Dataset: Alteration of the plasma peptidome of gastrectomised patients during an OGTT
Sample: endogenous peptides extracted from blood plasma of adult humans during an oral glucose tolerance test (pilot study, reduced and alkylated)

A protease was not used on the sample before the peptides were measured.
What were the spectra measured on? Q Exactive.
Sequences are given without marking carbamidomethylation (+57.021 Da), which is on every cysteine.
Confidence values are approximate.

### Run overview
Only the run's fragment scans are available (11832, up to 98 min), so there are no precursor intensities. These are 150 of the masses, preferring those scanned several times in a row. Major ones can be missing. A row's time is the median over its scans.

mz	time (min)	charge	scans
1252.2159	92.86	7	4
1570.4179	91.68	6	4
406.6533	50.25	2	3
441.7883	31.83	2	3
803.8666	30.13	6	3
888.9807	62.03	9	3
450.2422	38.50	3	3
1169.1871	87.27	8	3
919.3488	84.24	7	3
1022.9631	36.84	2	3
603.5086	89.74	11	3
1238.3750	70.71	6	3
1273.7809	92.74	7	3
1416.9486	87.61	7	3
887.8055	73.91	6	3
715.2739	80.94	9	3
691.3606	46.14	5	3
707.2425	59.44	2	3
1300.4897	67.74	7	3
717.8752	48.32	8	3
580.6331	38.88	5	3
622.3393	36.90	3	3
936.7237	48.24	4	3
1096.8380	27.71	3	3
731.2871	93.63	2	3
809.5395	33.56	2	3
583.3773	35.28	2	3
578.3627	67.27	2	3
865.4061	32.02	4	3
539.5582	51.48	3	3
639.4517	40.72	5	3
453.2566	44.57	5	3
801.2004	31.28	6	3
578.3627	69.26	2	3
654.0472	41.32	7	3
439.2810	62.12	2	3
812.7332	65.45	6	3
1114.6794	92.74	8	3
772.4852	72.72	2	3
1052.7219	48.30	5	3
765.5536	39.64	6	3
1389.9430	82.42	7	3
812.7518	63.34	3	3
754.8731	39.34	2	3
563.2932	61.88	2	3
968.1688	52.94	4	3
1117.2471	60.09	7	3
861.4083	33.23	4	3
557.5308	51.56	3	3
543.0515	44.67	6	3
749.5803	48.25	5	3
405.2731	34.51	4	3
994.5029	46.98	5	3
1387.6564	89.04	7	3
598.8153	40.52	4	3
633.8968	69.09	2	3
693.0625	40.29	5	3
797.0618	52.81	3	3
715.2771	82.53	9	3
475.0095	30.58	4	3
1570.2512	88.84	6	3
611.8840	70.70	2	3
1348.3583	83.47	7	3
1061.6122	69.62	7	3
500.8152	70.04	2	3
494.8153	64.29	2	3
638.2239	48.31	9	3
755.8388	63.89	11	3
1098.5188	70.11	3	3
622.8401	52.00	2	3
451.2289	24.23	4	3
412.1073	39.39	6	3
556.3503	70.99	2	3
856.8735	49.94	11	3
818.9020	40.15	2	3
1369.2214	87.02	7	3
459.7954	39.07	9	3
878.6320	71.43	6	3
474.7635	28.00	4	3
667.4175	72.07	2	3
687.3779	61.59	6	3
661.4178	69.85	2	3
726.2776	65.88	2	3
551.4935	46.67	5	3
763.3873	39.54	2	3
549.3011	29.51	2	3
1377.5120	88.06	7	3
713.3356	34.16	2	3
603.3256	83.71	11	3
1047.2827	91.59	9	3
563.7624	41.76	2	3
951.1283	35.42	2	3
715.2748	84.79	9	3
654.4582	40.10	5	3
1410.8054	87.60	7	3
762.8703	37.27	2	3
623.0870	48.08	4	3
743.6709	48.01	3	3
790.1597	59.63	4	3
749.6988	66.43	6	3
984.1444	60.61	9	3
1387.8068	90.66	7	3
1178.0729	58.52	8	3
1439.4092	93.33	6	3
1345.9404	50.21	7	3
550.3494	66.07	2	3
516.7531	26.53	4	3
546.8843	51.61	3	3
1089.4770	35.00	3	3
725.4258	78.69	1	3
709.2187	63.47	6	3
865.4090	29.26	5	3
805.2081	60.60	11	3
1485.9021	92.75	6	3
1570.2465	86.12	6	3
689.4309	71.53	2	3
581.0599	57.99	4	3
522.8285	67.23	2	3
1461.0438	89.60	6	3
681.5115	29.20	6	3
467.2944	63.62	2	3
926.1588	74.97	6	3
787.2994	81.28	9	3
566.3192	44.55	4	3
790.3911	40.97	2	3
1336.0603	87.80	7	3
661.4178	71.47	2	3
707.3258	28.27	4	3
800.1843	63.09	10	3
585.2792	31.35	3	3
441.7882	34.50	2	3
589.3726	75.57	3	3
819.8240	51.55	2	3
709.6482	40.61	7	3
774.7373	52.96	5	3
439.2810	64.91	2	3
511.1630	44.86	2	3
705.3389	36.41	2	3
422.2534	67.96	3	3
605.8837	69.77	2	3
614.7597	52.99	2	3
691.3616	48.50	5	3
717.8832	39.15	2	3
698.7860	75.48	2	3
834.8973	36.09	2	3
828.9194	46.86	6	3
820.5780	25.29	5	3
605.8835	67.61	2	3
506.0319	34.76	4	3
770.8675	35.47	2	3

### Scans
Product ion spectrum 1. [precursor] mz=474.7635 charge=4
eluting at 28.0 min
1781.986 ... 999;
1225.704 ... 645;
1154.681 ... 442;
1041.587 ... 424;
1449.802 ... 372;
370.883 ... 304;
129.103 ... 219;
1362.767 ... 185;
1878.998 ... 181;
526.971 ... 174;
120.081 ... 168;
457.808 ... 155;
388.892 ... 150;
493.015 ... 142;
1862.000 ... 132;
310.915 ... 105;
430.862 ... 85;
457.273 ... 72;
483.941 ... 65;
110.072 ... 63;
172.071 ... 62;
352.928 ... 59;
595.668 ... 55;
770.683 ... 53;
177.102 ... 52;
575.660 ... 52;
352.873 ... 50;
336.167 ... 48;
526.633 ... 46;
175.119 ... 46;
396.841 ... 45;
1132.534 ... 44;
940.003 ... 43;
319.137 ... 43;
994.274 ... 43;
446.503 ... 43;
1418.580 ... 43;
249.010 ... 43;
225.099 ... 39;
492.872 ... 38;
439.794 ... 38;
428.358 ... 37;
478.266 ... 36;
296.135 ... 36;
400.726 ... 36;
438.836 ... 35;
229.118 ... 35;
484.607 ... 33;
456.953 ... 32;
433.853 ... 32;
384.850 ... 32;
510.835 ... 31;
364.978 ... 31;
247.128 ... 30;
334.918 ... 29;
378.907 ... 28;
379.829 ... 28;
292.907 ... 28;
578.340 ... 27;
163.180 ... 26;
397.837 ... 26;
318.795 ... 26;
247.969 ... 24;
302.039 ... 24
Ranking: {"NGFKSHALQLNNRQIR": 0.99}
Peak annotations:
* 110.072 = Imm-H
* 120.081 = Imm-F
* 172.071 = b2
* 175.119 = y1
* 225.099 = internal SH
* 296.135 = internal SHA
* 319.137 = b3
* 336.167 = b6++
* 400.726 = y6++
* 457.273 = y7++
* 483.941 = y12+++
* 526.633 = y13+++
* 575.660 = y14+++
* 1041.587 = y8
* 1154.681 = y9
* 1225.704 = y10
* 1362.767 = y11
* 1449.802 = y12
* 1781.986 = y15

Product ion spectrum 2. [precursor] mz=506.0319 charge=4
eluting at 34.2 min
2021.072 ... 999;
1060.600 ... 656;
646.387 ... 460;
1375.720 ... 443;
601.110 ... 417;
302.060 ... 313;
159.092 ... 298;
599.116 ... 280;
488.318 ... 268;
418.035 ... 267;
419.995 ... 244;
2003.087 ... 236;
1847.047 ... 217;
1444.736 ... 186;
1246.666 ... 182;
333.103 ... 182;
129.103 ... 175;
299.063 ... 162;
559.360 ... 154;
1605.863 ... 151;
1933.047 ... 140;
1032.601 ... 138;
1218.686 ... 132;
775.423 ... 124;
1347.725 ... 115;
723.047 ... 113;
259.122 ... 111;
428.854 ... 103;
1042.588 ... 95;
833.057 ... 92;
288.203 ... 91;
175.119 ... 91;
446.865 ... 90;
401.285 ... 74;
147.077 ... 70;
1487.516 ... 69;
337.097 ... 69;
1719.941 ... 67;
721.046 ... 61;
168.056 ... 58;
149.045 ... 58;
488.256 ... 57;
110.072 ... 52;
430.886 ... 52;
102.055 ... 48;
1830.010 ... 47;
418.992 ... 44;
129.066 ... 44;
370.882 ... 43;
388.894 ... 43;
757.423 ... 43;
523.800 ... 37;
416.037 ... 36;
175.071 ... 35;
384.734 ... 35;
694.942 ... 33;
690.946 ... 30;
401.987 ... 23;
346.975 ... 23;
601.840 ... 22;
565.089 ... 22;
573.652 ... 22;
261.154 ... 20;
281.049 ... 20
Ranking: {"SSKITHRIHWESASLLR": 0.99}
Peak annotations:
* 102.055 = Imm-E
* 110.072 = Imm-H
* 147.077 = a2
* 159.092 = Imm-W
* 175.071 = b2
* 175.119 = y1
* 288.203 = y2
* 401.285 = y3
* 488.256 = b12+++
* 488.318 = y4
* 559.360 = y5
* 573.652 = y14+++
* 646.387 = y6
* 757.423 = y7-H2O
* 775.423 = y7
* 1032.601 = a9
* 1042.588 = b9-H2O
* 1060.600 = b9
* 1347.725 = a11
* 1375.720 = b11
* 1444.736 = b12-H2O
* 1605.863 = y13
* 1830.010 = y15-NH3
* 1847.047 = y15

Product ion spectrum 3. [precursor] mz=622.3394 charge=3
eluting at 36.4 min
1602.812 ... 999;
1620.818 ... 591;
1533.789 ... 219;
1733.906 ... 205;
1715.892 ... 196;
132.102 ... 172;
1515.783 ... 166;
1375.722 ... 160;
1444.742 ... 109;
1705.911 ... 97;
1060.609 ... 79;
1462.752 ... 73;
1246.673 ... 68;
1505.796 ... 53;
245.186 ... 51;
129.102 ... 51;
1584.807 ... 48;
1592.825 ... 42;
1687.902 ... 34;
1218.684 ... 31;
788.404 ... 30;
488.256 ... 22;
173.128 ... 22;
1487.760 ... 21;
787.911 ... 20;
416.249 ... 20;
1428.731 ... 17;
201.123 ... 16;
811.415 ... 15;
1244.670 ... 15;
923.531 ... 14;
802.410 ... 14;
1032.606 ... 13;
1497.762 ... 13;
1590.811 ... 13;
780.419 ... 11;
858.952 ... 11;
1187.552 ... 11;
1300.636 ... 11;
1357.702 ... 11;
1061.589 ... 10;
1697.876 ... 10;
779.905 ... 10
Against scan 2, this peptide measures about 156.10 Da lighter. The peaks in common include scan 2's b9 and b11. Shifted by that mass: scan 2's y2 to 132.102 (y1 here), y3 to 245.186 (y2 here).
Ranking: {"SSKITHRIHWESASLL": 0.99}
Peak annotations:
* 132.102 = y1
* 173.128 = internal SL-CO
* 201.123 = internal SL
* 245.186 = y2
* 416.249 = b4
* 802.410 = b14-NH3++
* 858.952 = b15-NH3++
* 923.531 = b8
* 1032.606 = a9
* 1060.609 = b9
* 1218.684 = a10
* 1246.673 = b10
* 1357.702 = b11-H2O
* 1375.722 = b11
* 1444.742 = b12-H2O
* 1462.752 = b12
* 1505.796 = a13
* 1515.783 = b13-H2O
* 1533.789 = b13
* 1592.825 = a14
* 1602.812 = b14-H2O
* 1620.818 = b14
* 1705.911 = a15
* 1715.892 = b15-H2O
* 1733.906 = b15

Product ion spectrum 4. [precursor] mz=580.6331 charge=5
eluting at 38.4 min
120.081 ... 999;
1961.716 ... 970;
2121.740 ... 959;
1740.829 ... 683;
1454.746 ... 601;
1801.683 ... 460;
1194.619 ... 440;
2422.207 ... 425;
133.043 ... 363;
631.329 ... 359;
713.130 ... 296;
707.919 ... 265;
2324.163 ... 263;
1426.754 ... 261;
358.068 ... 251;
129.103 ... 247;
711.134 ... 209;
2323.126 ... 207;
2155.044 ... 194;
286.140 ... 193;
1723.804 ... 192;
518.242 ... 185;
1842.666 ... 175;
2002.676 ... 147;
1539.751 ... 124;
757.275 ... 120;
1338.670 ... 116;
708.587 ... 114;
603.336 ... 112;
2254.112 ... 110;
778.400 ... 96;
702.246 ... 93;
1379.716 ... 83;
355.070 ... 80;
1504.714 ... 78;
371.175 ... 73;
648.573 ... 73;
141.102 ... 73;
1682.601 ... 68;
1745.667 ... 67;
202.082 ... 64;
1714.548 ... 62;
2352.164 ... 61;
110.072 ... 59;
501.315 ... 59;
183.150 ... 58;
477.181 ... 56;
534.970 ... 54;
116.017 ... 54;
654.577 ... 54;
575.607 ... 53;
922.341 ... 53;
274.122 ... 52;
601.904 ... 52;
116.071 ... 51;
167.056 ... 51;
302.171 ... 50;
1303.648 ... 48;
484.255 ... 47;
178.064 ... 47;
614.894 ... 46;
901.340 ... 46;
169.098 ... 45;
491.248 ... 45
Ranking: {"FPICIFCCGCCHRSKCGMCCKT": 0.60, "something else": 0.40}
Peak annotations:
* 110.072 = Imm-H
* 116.071 = y2-NH3++
* 120.081 = Imm-F
* 133.043 = Imm-C(cam)
* 371.175 = internal PIC
* 484.255 = internal PICI
* 518.242 = b4
* 603.336 = a5
* 631.329 = b5
* 654.577 = y15+++
* 707.919 = y16+++
* 778.400 = b6
* 901.340 = y14++
* 1801.683 = y14
* 1961.716 = y15
* 2121.740 = y16

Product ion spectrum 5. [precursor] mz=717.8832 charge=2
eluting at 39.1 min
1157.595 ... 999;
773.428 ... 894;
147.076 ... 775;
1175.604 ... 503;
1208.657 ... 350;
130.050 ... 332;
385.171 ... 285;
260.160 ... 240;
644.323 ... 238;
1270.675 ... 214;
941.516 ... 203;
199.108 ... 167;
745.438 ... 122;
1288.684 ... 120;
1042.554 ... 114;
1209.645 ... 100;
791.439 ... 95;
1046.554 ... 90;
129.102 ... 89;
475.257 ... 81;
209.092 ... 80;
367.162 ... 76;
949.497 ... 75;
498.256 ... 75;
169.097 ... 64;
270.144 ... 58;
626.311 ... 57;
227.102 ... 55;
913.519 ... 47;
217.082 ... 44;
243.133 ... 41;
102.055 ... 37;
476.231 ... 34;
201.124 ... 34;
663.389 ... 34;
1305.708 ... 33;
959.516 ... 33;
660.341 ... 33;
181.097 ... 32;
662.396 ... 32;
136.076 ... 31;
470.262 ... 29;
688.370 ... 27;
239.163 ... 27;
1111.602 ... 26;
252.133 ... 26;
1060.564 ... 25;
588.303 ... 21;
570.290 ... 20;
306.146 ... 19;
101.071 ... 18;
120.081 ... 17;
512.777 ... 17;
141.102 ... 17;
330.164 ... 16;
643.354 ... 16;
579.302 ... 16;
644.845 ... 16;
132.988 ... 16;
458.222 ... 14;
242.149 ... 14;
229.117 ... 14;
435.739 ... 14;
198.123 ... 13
Ranking: {"EPPPRTLPATDLQ": 0.99}
Peak annotations:
* 101.071 = Imm-Q
* 102.055 = a1
* 130.050 = y1-NH3
* 141.102 = internal PA-CO
* 147.076 = y1
* 169.097 = internal PA
* 199.108 = a2
* 201.124 = internal DL-CO
* 209.092 = b2-H2O
* 217.082 = internal TD
* 227.102 = b2
* 229.117 = internal DL
* 242.149 = y2-H2O
* 243.133 = y2-NH3
* 252.133 = internal PAT-H2O
* 260.160 = y2
* 270.144 = internal PAT
* 306.146 = b3-H2O
* 330.164 = internal TDL
* 385.171 = internal PATD
* 435.739 = b8-H2O++
* 458.222 = y4-H2O
* 476.231 = y4
* 498.256 = internal PATDL
* 579.302 = b11-H2O++
* 588.303 = b11++
* 626.311 = y6-H2O
* 644.323 = y6
* 644.845 = b12++
* 660.341 = b6-H2O
* 662.396 = internal PPPRTL
* 773.428 = b7-H2O
* 791.439 = b7
* 941.516 = b9-H2O
* 959.516 = b9
* 1042.554 = b10-H2O
* 1060.564 = b10
* 1111.602 = y10
* 1157.595 = b11-H2O
* 1175.604 = b11
* 1208.657 = y11
* 1270.675 = b12-H2O
* 1288.684 = b12
* 1305.708 = y12

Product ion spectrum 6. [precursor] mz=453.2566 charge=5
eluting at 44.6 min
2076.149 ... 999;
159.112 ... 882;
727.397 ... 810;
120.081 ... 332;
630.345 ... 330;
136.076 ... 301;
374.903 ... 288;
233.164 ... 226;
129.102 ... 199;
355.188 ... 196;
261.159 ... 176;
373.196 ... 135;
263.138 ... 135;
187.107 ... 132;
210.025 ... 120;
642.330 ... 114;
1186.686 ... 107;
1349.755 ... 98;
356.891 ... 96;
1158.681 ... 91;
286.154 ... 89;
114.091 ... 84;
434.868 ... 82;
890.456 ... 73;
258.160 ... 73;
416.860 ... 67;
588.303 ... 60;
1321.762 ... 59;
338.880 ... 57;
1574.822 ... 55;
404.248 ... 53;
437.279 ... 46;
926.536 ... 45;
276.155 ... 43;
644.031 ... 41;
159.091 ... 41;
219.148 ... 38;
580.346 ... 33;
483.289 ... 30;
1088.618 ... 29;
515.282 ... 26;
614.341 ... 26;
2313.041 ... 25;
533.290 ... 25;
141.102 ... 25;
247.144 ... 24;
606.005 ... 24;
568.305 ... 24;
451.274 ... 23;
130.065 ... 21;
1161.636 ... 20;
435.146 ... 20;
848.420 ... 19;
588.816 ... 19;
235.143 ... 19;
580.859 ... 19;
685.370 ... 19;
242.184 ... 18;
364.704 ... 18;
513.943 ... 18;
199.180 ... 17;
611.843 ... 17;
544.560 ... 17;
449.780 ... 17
Ranking: {"SVFLIKGDKVWVYPPEKKE": 0.99}
Peak annotations:
* 120.081 = Imm-F
* 136.076 = Imm-Y
* 159.091 = Imm-W
* 159.112 = a2
* 187.107 = b2
* 219.148 = internal VF-CO
* 233.164 = internal FL-CO
* 235.143 = internal VY-CO
* 242.184 = internal IK
* 247.144 = internal VF
* 258.160 = internal VW-CO
* 261.159 = internal FL
* 263.138 = internal VY
* 276.155 = y2
* 286.154 = internal VW
* 404.248 = y3
* 483.289 = internal PEKK
* 515.282 = y4-H2O
* 533.290 = y4
* 568.305 = y14+++
* 580.346 = internal PPEKK
* 588.303 = y9++
* 606.005 = y15+++
* 630.345 = y5
* 727.397 = y6
* 890.456 = y7
* 1574.822 = y13
* 2076.149 = y17

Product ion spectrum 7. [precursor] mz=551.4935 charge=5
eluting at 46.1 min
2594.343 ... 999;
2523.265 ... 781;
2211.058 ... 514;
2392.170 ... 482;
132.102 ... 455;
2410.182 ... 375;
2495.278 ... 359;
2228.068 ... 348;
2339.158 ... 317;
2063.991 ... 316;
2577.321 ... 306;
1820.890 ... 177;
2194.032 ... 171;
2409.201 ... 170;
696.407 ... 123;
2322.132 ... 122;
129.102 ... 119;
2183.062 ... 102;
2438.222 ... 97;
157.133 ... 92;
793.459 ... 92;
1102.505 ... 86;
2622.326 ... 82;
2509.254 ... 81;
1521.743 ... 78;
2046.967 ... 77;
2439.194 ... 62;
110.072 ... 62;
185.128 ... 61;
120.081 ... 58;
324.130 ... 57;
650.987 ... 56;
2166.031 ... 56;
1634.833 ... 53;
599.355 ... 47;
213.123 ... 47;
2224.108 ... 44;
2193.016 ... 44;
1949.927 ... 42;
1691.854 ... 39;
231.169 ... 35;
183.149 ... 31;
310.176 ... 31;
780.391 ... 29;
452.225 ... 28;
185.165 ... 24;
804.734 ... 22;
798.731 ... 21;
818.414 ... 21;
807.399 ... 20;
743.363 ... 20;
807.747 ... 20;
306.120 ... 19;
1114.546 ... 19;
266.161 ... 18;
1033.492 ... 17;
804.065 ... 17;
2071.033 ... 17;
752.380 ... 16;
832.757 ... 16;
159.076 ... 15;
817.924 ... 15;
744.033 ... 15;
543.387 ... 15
Ranking: {"DAHKSEVAHRFKDLGEENFKALVL": 0.99}
Peak annotations:
* 110.072 = Imm-H
* 120.081 = Imm-F
* 132.102 = y1
* 157.133 = internal AL-CO
* 159.076 = a2
* 185.128 = internal AL
* 231.169 = y2
* 266.161 = internal HK
* 306.120 = b3-H2O
* 324.130 = b3
* 452.225 = b4
* 543.387 = y5
* 752.380 = b13-H2O++
* 780.391 = b20+++
* 804.065 = b21+++
* 817.924 = b14++
* 1114.546 = b10-NH3
* 1521.743 = b13
* 1634.833 = b14
* 1691.854 = b15
* 1820.890 = b16
* 1949.927 = b17
* 2046.967 = b18-NH3
* 2063.991 = b18
* 2183.062 = a19
* 2193.016 = b19-H2O
* 2194.032 = b19-NH3
* 2211.058 = b19
* 2322.132 = b20-NH3
* 2339.158 = b20
* 2392.170 = b21-H2O
* 2410.182 = b21
* 2495.278 = a22
* 2523.265 = b22
* 2594.343 = a23
* 2622.326 = b23

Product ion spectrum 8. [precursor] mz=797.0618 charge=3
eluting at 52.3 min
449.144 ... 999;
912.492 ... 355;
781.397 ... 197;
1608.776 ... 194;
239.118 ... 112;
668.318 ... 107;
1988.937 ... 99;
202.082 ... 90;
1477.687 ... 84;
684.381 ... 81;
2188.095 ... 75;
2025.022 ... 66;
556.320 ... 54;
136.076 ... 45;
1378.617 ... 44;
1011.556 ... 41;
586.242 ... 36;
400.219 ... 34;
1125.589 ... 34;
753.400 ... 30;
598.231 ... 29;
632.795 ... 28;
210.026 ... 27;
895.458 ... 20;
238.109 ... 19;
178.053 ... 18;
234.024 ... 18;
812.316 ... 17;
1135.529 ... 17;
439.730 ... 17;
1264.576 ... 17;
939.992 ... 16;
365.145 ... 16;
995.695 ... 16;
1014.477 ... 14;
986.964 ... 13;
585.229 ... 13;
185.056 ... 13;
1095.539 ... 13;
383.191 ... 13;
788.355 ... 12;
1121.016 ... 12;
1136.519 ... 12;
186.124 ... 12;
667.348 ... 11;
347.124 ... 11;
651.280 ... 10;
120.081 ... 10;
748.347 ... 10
Ranking: {"SNYFRLPPCENVDLQRPNGL": 0.99}
Peak annotations:
* 120.081 = Imm-F
* 136.076 = Imm-Y
* 185.056 = b2-NH3
* 202.082 = b2
* 365.145 = b3
* 383.191 = y4-NH3
* 400.219 = y4
* 439.730 = b7++
* 556.320 = y5
* 598.231 = internal PPCEN
* 632.795 = b10++
* 667.348 = y6-NH3
* 668.318 = b5
* 684.381 = y6
* 753.400 = a6
* 781.397 = b6
* 895.458 = y8-NH3
* 912.492 = y8
* 986.964 = b16-NH3++
* 1011.556 = y9
* 1125.589 = y10
* 1135.529 = b9
* 1264.576 = b10
* 1378.617 = b11
* 1477.687 = b12
* 1608.776 = y14
* 2025.022 = y17
* 2188.095 = y18

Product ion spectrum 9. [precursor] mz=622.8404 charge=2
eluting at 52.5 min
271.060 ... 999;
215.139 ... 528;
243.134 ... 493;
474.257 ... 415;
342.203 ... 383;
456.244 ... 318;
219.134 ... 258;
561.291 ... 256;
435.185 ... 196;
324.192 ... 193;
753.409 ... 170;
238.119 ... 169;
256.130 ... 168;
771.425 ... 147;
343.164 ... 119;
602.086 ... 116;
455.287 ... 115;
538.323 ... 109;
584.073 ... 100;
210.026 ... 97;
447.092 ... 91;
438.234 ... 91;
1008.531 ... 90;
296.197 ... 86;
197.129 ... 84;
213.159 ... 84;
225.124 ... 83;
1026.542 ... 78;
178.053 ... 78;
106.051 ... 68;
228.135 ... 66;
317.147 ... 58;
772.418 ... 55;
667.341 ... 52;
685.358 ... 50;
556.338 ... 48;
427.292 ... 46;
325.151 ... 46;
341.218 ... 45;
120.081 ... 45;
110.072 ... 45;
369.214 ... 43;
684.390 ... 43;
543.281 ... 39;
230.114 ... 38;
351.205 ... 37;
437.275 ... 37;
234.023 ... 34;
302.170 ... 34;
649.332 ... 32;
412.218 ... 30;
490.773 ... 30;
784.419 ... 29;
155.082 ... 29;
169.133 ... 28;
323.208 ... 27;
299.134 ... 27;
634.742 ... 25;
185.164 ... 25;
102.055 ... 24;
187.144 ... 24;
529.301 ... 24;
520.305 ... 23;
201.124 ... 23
Ranking: {"EIVLTQSPGTLS": 0.99}
Peak annotations:
* 102.055 = a1
* 106.051 = y1
* 155.082 = internal PG
* 185.164 = internal IV-CO
* 201.124 = y2-H2O
* 213.159 = internal IV
* 215.139 = a2
* 219.134 = y2
* 225.124 = b2-H2O
* 230.114 = internal TQ
* 238.119 = internal PGT-H2O
* 243.134 = b2
* 256.130 = internal PGT
* 299.134 = internal TQS-H2O
* 302.170 = y3-H2O
* 317.147 = internal TQS
* 324.192 = b3-H2O
* 342.203 = b3
* 343.164 = internal SPGT
* 369.214 = internal PGTL
* 427.292 = a4
* 437.275 = b4-H2O
* 455.287 = b4
* 456.244 = y5-H2O
* 474.257 = y5
* 538.323 = b5-H2O
* 543.281 = y6-H2O
* 556.338 = b5
* 561.291 = y6
* 684.390 = b6
* 753.409 = b7-H2O
* 771.425 = b7
* 1008.531 = b10-H2O
* 1026.542 = b10

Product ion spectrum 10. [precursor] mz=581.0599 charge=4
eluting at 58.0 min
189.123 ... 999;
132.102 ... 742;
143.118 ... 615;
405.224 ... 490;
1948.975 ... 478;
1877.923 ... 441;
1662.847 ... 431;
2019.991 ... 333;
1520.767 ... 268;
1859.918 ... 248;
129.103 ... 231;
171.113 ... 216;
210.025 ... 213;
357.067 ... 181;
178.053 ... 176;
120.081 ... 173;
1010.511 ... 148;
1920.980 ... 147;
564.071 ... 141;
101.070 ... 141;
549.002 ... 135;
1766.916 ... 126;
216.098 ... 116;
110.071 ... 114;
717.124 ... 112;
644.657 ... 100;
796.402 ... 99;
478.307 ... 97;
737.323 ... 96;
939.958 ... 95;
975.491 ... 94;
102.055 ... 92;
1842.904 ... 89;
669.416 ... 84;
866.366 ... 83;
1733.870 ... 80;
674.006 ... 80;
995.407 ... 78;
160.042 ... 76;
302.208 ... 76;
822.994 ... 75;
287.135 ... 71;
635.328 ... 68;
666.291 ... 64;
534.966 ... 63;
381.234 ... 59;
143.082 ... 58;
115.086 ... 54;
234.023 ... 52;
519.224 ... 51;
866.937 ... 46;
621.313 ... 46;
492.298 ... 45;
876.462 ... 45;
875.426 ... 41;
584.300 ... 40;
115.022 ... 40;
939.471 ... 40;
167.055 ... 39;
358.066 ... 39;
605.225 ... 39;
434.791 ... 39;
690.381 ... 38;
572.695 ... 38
Ranking: {"KETCFAEEGKKLVAASQAALGL": 0.99}
Peak annotations:
* 101.070 = Imm-Q
* 102.055 = Imm-E
* 115.086 = internal AA-CO
* 120.081 = Imm-F
* 132.102 = y1
* 143.082 = internal AA
* 171.113 = y2-H2O
* 189.123 = y2
* 216.098 = internal SQ
* 287.135 = internal ASQ
* 302.208 = y3
* 519.224 = b4
* 666.291 = b5
* 674.006 = b19+++
* 737.323 = b6
* 796.402 = b14++
* 866.366 = b7
* 866.937 = b16-NH3++
* 939.471 = b17++
* 995.407 = b8
* 1010.511 = b19++
* 1520.767 = b13
* 1662.847 = b15
* 1859.918 = b17-H2O
* 1877.923 = b17
* 1920.980 = a18
* 1948.975 = b18
* 2019.991 = b19

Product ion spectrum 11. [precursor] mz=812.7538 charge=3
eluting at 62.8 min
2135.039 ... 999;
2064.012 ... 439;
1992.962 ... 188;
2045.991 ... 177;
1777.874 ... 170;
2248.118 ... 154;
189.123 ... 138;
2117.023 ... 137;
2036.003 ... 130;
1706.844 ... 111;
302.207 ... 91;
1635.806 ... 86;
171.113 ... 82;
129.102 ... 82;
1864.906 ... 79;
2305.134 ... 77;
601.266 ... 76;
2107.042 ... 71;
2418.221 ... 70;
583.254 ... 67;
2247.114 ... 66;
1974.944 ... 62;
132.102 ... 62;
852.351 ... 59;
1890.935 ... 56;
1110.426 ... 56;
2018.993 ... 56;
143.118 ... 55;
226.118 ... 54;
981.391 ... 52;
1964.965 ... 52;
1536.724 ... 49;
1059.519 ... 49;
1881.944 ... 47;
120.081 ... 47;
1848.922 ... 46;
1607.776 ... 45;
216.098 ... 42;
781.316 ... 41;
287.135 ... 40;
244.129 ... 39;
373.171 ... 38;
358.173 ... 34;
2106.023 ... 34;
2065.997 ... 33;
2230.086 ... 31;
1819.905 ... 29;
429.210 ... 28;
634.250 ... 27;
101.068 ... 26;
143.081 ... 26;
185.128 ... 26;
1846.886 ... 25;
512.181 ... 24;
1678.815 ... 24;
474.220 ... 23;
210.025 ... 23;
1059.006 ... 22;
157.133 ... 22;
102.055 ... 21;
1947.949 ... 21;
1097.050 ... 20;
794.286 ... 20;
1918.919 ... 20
Compared with scan 10, this peptide measures about 115.03 Da heavier. Recurring here: that scan's y1, y2 and y3. Shifted by that mass: scan 10's b4 to 634.250 (b5 here), b5 to 781.316 (b6 here), b6 to 852.351 (b7 here), b7 to 981.391 (b8 here), b8 to 1110.426 (b9 here).
Ranking: {"DKETCFAEEGKKLVAASQAALGL": 0.99}
Peak annotations:
* 102.055 = Imm-E
* 120.081 = Imm-F
* 132.102 = y1
* 143.081 = internal AA
* 157.133 = internal AL-CO
* 171.113 = y2-H2O
* 185.128 = internal AL
* 189.123 = y2
* 216.098 = internal SQ
* 226.118 = b2-H2O
* 244.129 = b2
* 287.135 = internal ASQ
* 302.207 = y3
* 358.173 = internal AASQ
* 373.171 = b3
* 474.220 = b4
* 634.250 = b5
* 781.316 = b6
* 852.351 = b7
* 981.391 = b8
* 1059.006 = b20-H2O++
* 1059.519 = b20-NH3++
* 1097.050 = y21++
* 1110.426 = b9
* 1536.724 = b13
* 1635.806 = b14
* 1706.844 = b15
* 1777.874 = b16
* 1846.886 = b17-H2O
* 1864.906 = b17
* 1964.965 = a18
* 1974.944 = b18-H2O
* 1992.962 = b18
* 2036.003 = a19
* 2045.991 = b19-H2O
* 2064.012 = b19
* 2107.042 = a20
* 2117.023 = b20-H2O
* 2135.039 = b20
* 2230.086 = b21-H2O
* 2248.118 = b21
* 2305.134 = b22

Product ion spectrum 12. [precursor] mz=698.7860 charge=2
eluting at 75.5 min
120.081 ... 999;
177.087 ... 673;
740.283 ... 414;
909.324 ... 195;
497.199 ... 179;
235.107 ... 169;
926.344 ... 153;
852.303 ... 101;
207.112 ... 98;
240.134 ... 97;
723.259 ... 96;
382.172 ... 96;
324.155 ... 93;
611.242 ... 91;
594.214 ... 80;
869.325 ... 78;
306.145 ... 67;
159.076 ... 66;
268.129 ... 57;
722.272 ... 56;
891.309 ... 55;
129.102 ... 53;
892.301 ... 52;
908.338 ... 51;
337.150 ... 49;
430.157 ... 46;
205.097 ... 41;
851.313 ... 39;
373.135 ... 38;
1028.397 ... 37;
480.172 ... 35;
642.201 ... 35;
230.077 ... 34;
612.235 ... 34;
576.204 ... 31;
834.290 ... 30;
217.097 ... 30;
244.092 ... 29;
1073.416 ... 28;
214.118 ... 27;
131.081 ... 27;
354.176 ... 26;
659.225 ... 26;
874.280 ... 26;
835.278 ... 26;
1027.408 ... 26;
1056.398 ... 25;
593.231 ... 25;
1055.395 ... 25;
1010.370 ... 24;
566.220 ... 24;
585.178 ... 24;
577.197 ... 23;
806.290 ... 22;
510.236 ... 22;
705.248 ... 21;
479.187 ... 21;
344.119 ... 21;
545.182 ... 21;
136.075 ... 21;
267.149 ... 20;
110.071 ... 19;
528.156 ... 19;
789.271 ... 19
Ranking: {"[Gln->pyro-Glu]-QGVNDNEEGFFSA": 0.99}
Peak annotations:
* 120.081 = Imm-F
* 159.076 = y2-H2O
* 177.087 = y2
* 205.097 = internal GF
* 207.112 = internal FS-CO
* 214.118 = internal VN
* 217.097 = internal FS-H2O
* 230.077 = internal ND
* 235.107 = internal FS
* 240.134 = a3
* 244.092 = internal NE
* 268.129 = b3
* 306.145 = y3-H2O
* 324.155 = y3
* 344.119 = internal NDN
* 354.176 = a4
* 373.135 = internal NEE
* 382.172 = b4
* 430.157 = internal NEEG
* 479.187 = b5-H2O
* 480.172 = b5-NH3
* 497.199 = b5
* 510.236 = y5-H2O
* 593.231 = b6-H2O
* 594.214 = b6-NH3
* 611.242 = b6
* 722.272 = b7-H2O
* 723.259 = b7-NH3
* 740.283 = b7
* 851.313 = b8-H2O
* 852.303 = b8-NH3
* 869.325 = b8
* 908.338 = b9-H2O
* 909.324 = b9-NH3
* 926.344 = b9
* 1056.398 = b10-NH3
* 1073.416 = b10

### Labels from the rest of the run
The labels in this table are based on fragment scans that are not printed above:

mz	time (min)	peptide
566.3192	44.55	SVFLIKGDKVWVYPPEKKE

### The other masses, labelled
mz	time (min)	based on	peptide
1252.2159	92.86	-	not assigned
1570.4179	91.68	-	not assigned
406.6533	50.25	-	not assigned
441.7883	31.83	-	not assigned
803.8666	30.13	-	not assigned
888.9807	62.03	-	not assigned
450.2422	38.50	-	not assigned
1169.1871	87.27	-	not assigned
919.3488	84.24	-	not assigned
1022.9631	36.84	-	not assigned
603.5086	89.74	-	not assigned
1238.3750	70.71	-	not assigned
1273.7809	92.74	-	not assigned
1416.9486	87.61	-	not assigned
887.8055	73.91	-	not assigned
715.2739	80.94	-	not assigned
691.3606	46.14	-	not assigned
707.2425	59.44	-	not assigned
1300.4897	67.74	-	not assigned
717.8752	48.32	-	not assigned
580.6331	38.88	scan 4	FPICIFCCGCCHRSKCGMCCKT (uncertain)
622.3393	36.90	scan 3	SSKITHRIHWESASLL
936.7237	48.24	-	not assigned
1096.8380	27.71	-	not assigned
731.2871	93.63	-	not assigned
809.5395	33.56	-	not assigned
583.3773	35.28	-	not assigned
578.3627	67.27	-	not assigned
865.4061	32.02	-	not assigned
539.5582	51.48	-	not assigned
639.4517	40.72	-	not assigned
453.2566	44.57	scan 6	SVFLIKGDKVWVYPPEKKE
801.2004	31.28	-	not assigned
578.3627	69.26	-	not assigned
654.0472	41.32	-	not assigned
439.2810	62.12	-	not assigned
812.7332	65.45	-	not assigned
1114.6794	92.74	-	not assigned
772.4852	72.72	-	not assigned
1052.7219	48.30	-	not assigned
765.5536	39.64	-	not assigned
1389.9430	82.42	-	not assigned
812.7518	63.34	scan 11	DKETCFAEEGKKLVAASQAALGL
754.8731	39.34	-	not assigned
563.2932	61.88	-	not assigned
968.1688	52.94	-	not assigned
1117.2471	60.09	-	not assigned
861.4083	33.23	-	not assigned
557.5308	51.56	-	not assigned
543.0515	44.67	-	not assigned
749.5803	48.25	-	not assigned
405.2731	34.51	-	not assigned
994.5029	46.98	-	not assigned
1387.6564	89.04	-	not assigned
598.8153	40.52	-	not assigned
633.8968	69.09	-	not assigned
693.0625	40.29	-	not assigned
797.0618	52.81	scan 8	SNYFRLPPCENVDLQRPNGL
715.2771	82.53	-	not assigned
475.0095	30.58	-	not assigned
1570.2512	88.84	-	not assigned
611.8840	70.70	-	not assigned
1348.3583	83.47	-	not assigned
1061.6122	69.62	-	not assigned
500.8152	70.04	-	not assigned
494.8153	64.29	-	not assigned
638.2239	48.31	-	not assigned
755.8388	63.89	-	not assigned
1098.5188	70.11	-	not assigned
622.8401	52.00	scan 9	EIVLTQSPGTLS
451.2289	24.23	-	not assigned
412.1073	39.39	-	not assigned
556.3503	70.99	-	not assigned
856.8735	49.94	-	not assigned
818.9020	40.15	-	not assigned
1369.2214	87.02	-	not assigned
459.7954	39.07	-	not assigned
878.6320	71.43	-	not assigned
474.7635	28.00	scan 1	NGFKSHALQLNNRQIR
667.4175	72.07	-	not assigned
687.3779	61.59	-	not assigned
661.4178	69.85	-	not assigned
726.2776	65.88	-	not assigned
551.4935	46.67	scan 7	DAHKSEVAHRFKDLGEENFKALVL
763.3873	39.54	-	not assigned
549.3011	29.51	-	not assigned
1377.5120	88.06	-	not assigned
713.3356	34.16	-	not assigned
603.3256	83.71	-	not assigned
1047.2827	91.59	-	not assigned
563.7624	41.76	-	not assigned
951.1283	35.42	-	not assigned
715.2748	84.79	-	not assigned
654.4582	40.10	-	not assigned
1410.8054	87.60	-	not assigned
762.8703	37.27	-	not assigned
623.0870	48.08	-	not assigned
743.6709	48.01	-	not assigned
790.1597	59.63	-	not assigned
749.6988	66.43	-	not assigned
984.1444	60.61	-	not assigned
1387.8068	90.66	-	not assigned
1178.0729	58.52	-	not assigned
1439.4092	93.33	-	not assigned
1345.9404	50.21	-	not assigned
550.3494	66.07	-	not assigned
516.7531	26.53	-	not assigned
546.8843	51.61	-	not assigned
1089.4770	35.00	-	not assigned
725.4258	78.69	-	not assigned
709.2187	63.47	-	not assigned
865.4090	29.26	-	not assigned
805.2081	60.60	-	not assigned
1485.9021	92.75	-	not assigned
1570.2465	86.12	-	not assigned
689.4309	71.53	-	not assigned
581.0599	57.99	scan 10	KETCFAEEGKKLVAASQAALGL
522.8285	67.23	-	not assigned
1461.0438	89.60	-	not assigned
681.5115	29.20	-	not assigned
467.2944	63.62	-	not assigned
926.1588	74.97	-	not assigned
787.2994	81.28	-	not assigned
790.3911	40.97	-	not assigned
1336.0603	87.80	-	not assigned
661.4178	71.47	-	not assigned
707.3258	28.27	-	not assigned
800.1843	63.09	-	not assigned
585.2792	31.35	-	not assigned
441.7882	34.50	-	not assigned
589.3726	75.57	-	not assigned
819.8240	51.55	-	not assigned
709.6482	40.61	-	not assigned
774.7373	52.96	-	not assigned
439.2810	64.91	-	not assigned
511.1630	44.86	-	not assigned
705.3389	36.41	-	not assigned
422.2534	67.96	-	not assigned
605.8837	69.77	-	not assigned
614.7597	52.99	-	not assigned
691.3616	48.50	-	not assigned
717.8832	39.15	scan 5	EPPPRTLPATDLQ
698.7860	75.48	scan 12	[Gln->pyro-Glu]-QGVNDNEEGFFSA
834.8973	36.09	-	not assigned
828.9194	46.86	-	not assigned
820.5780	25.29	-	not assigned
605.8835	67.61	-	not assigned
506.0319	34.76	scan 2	SSKITHRIHWESASLLR
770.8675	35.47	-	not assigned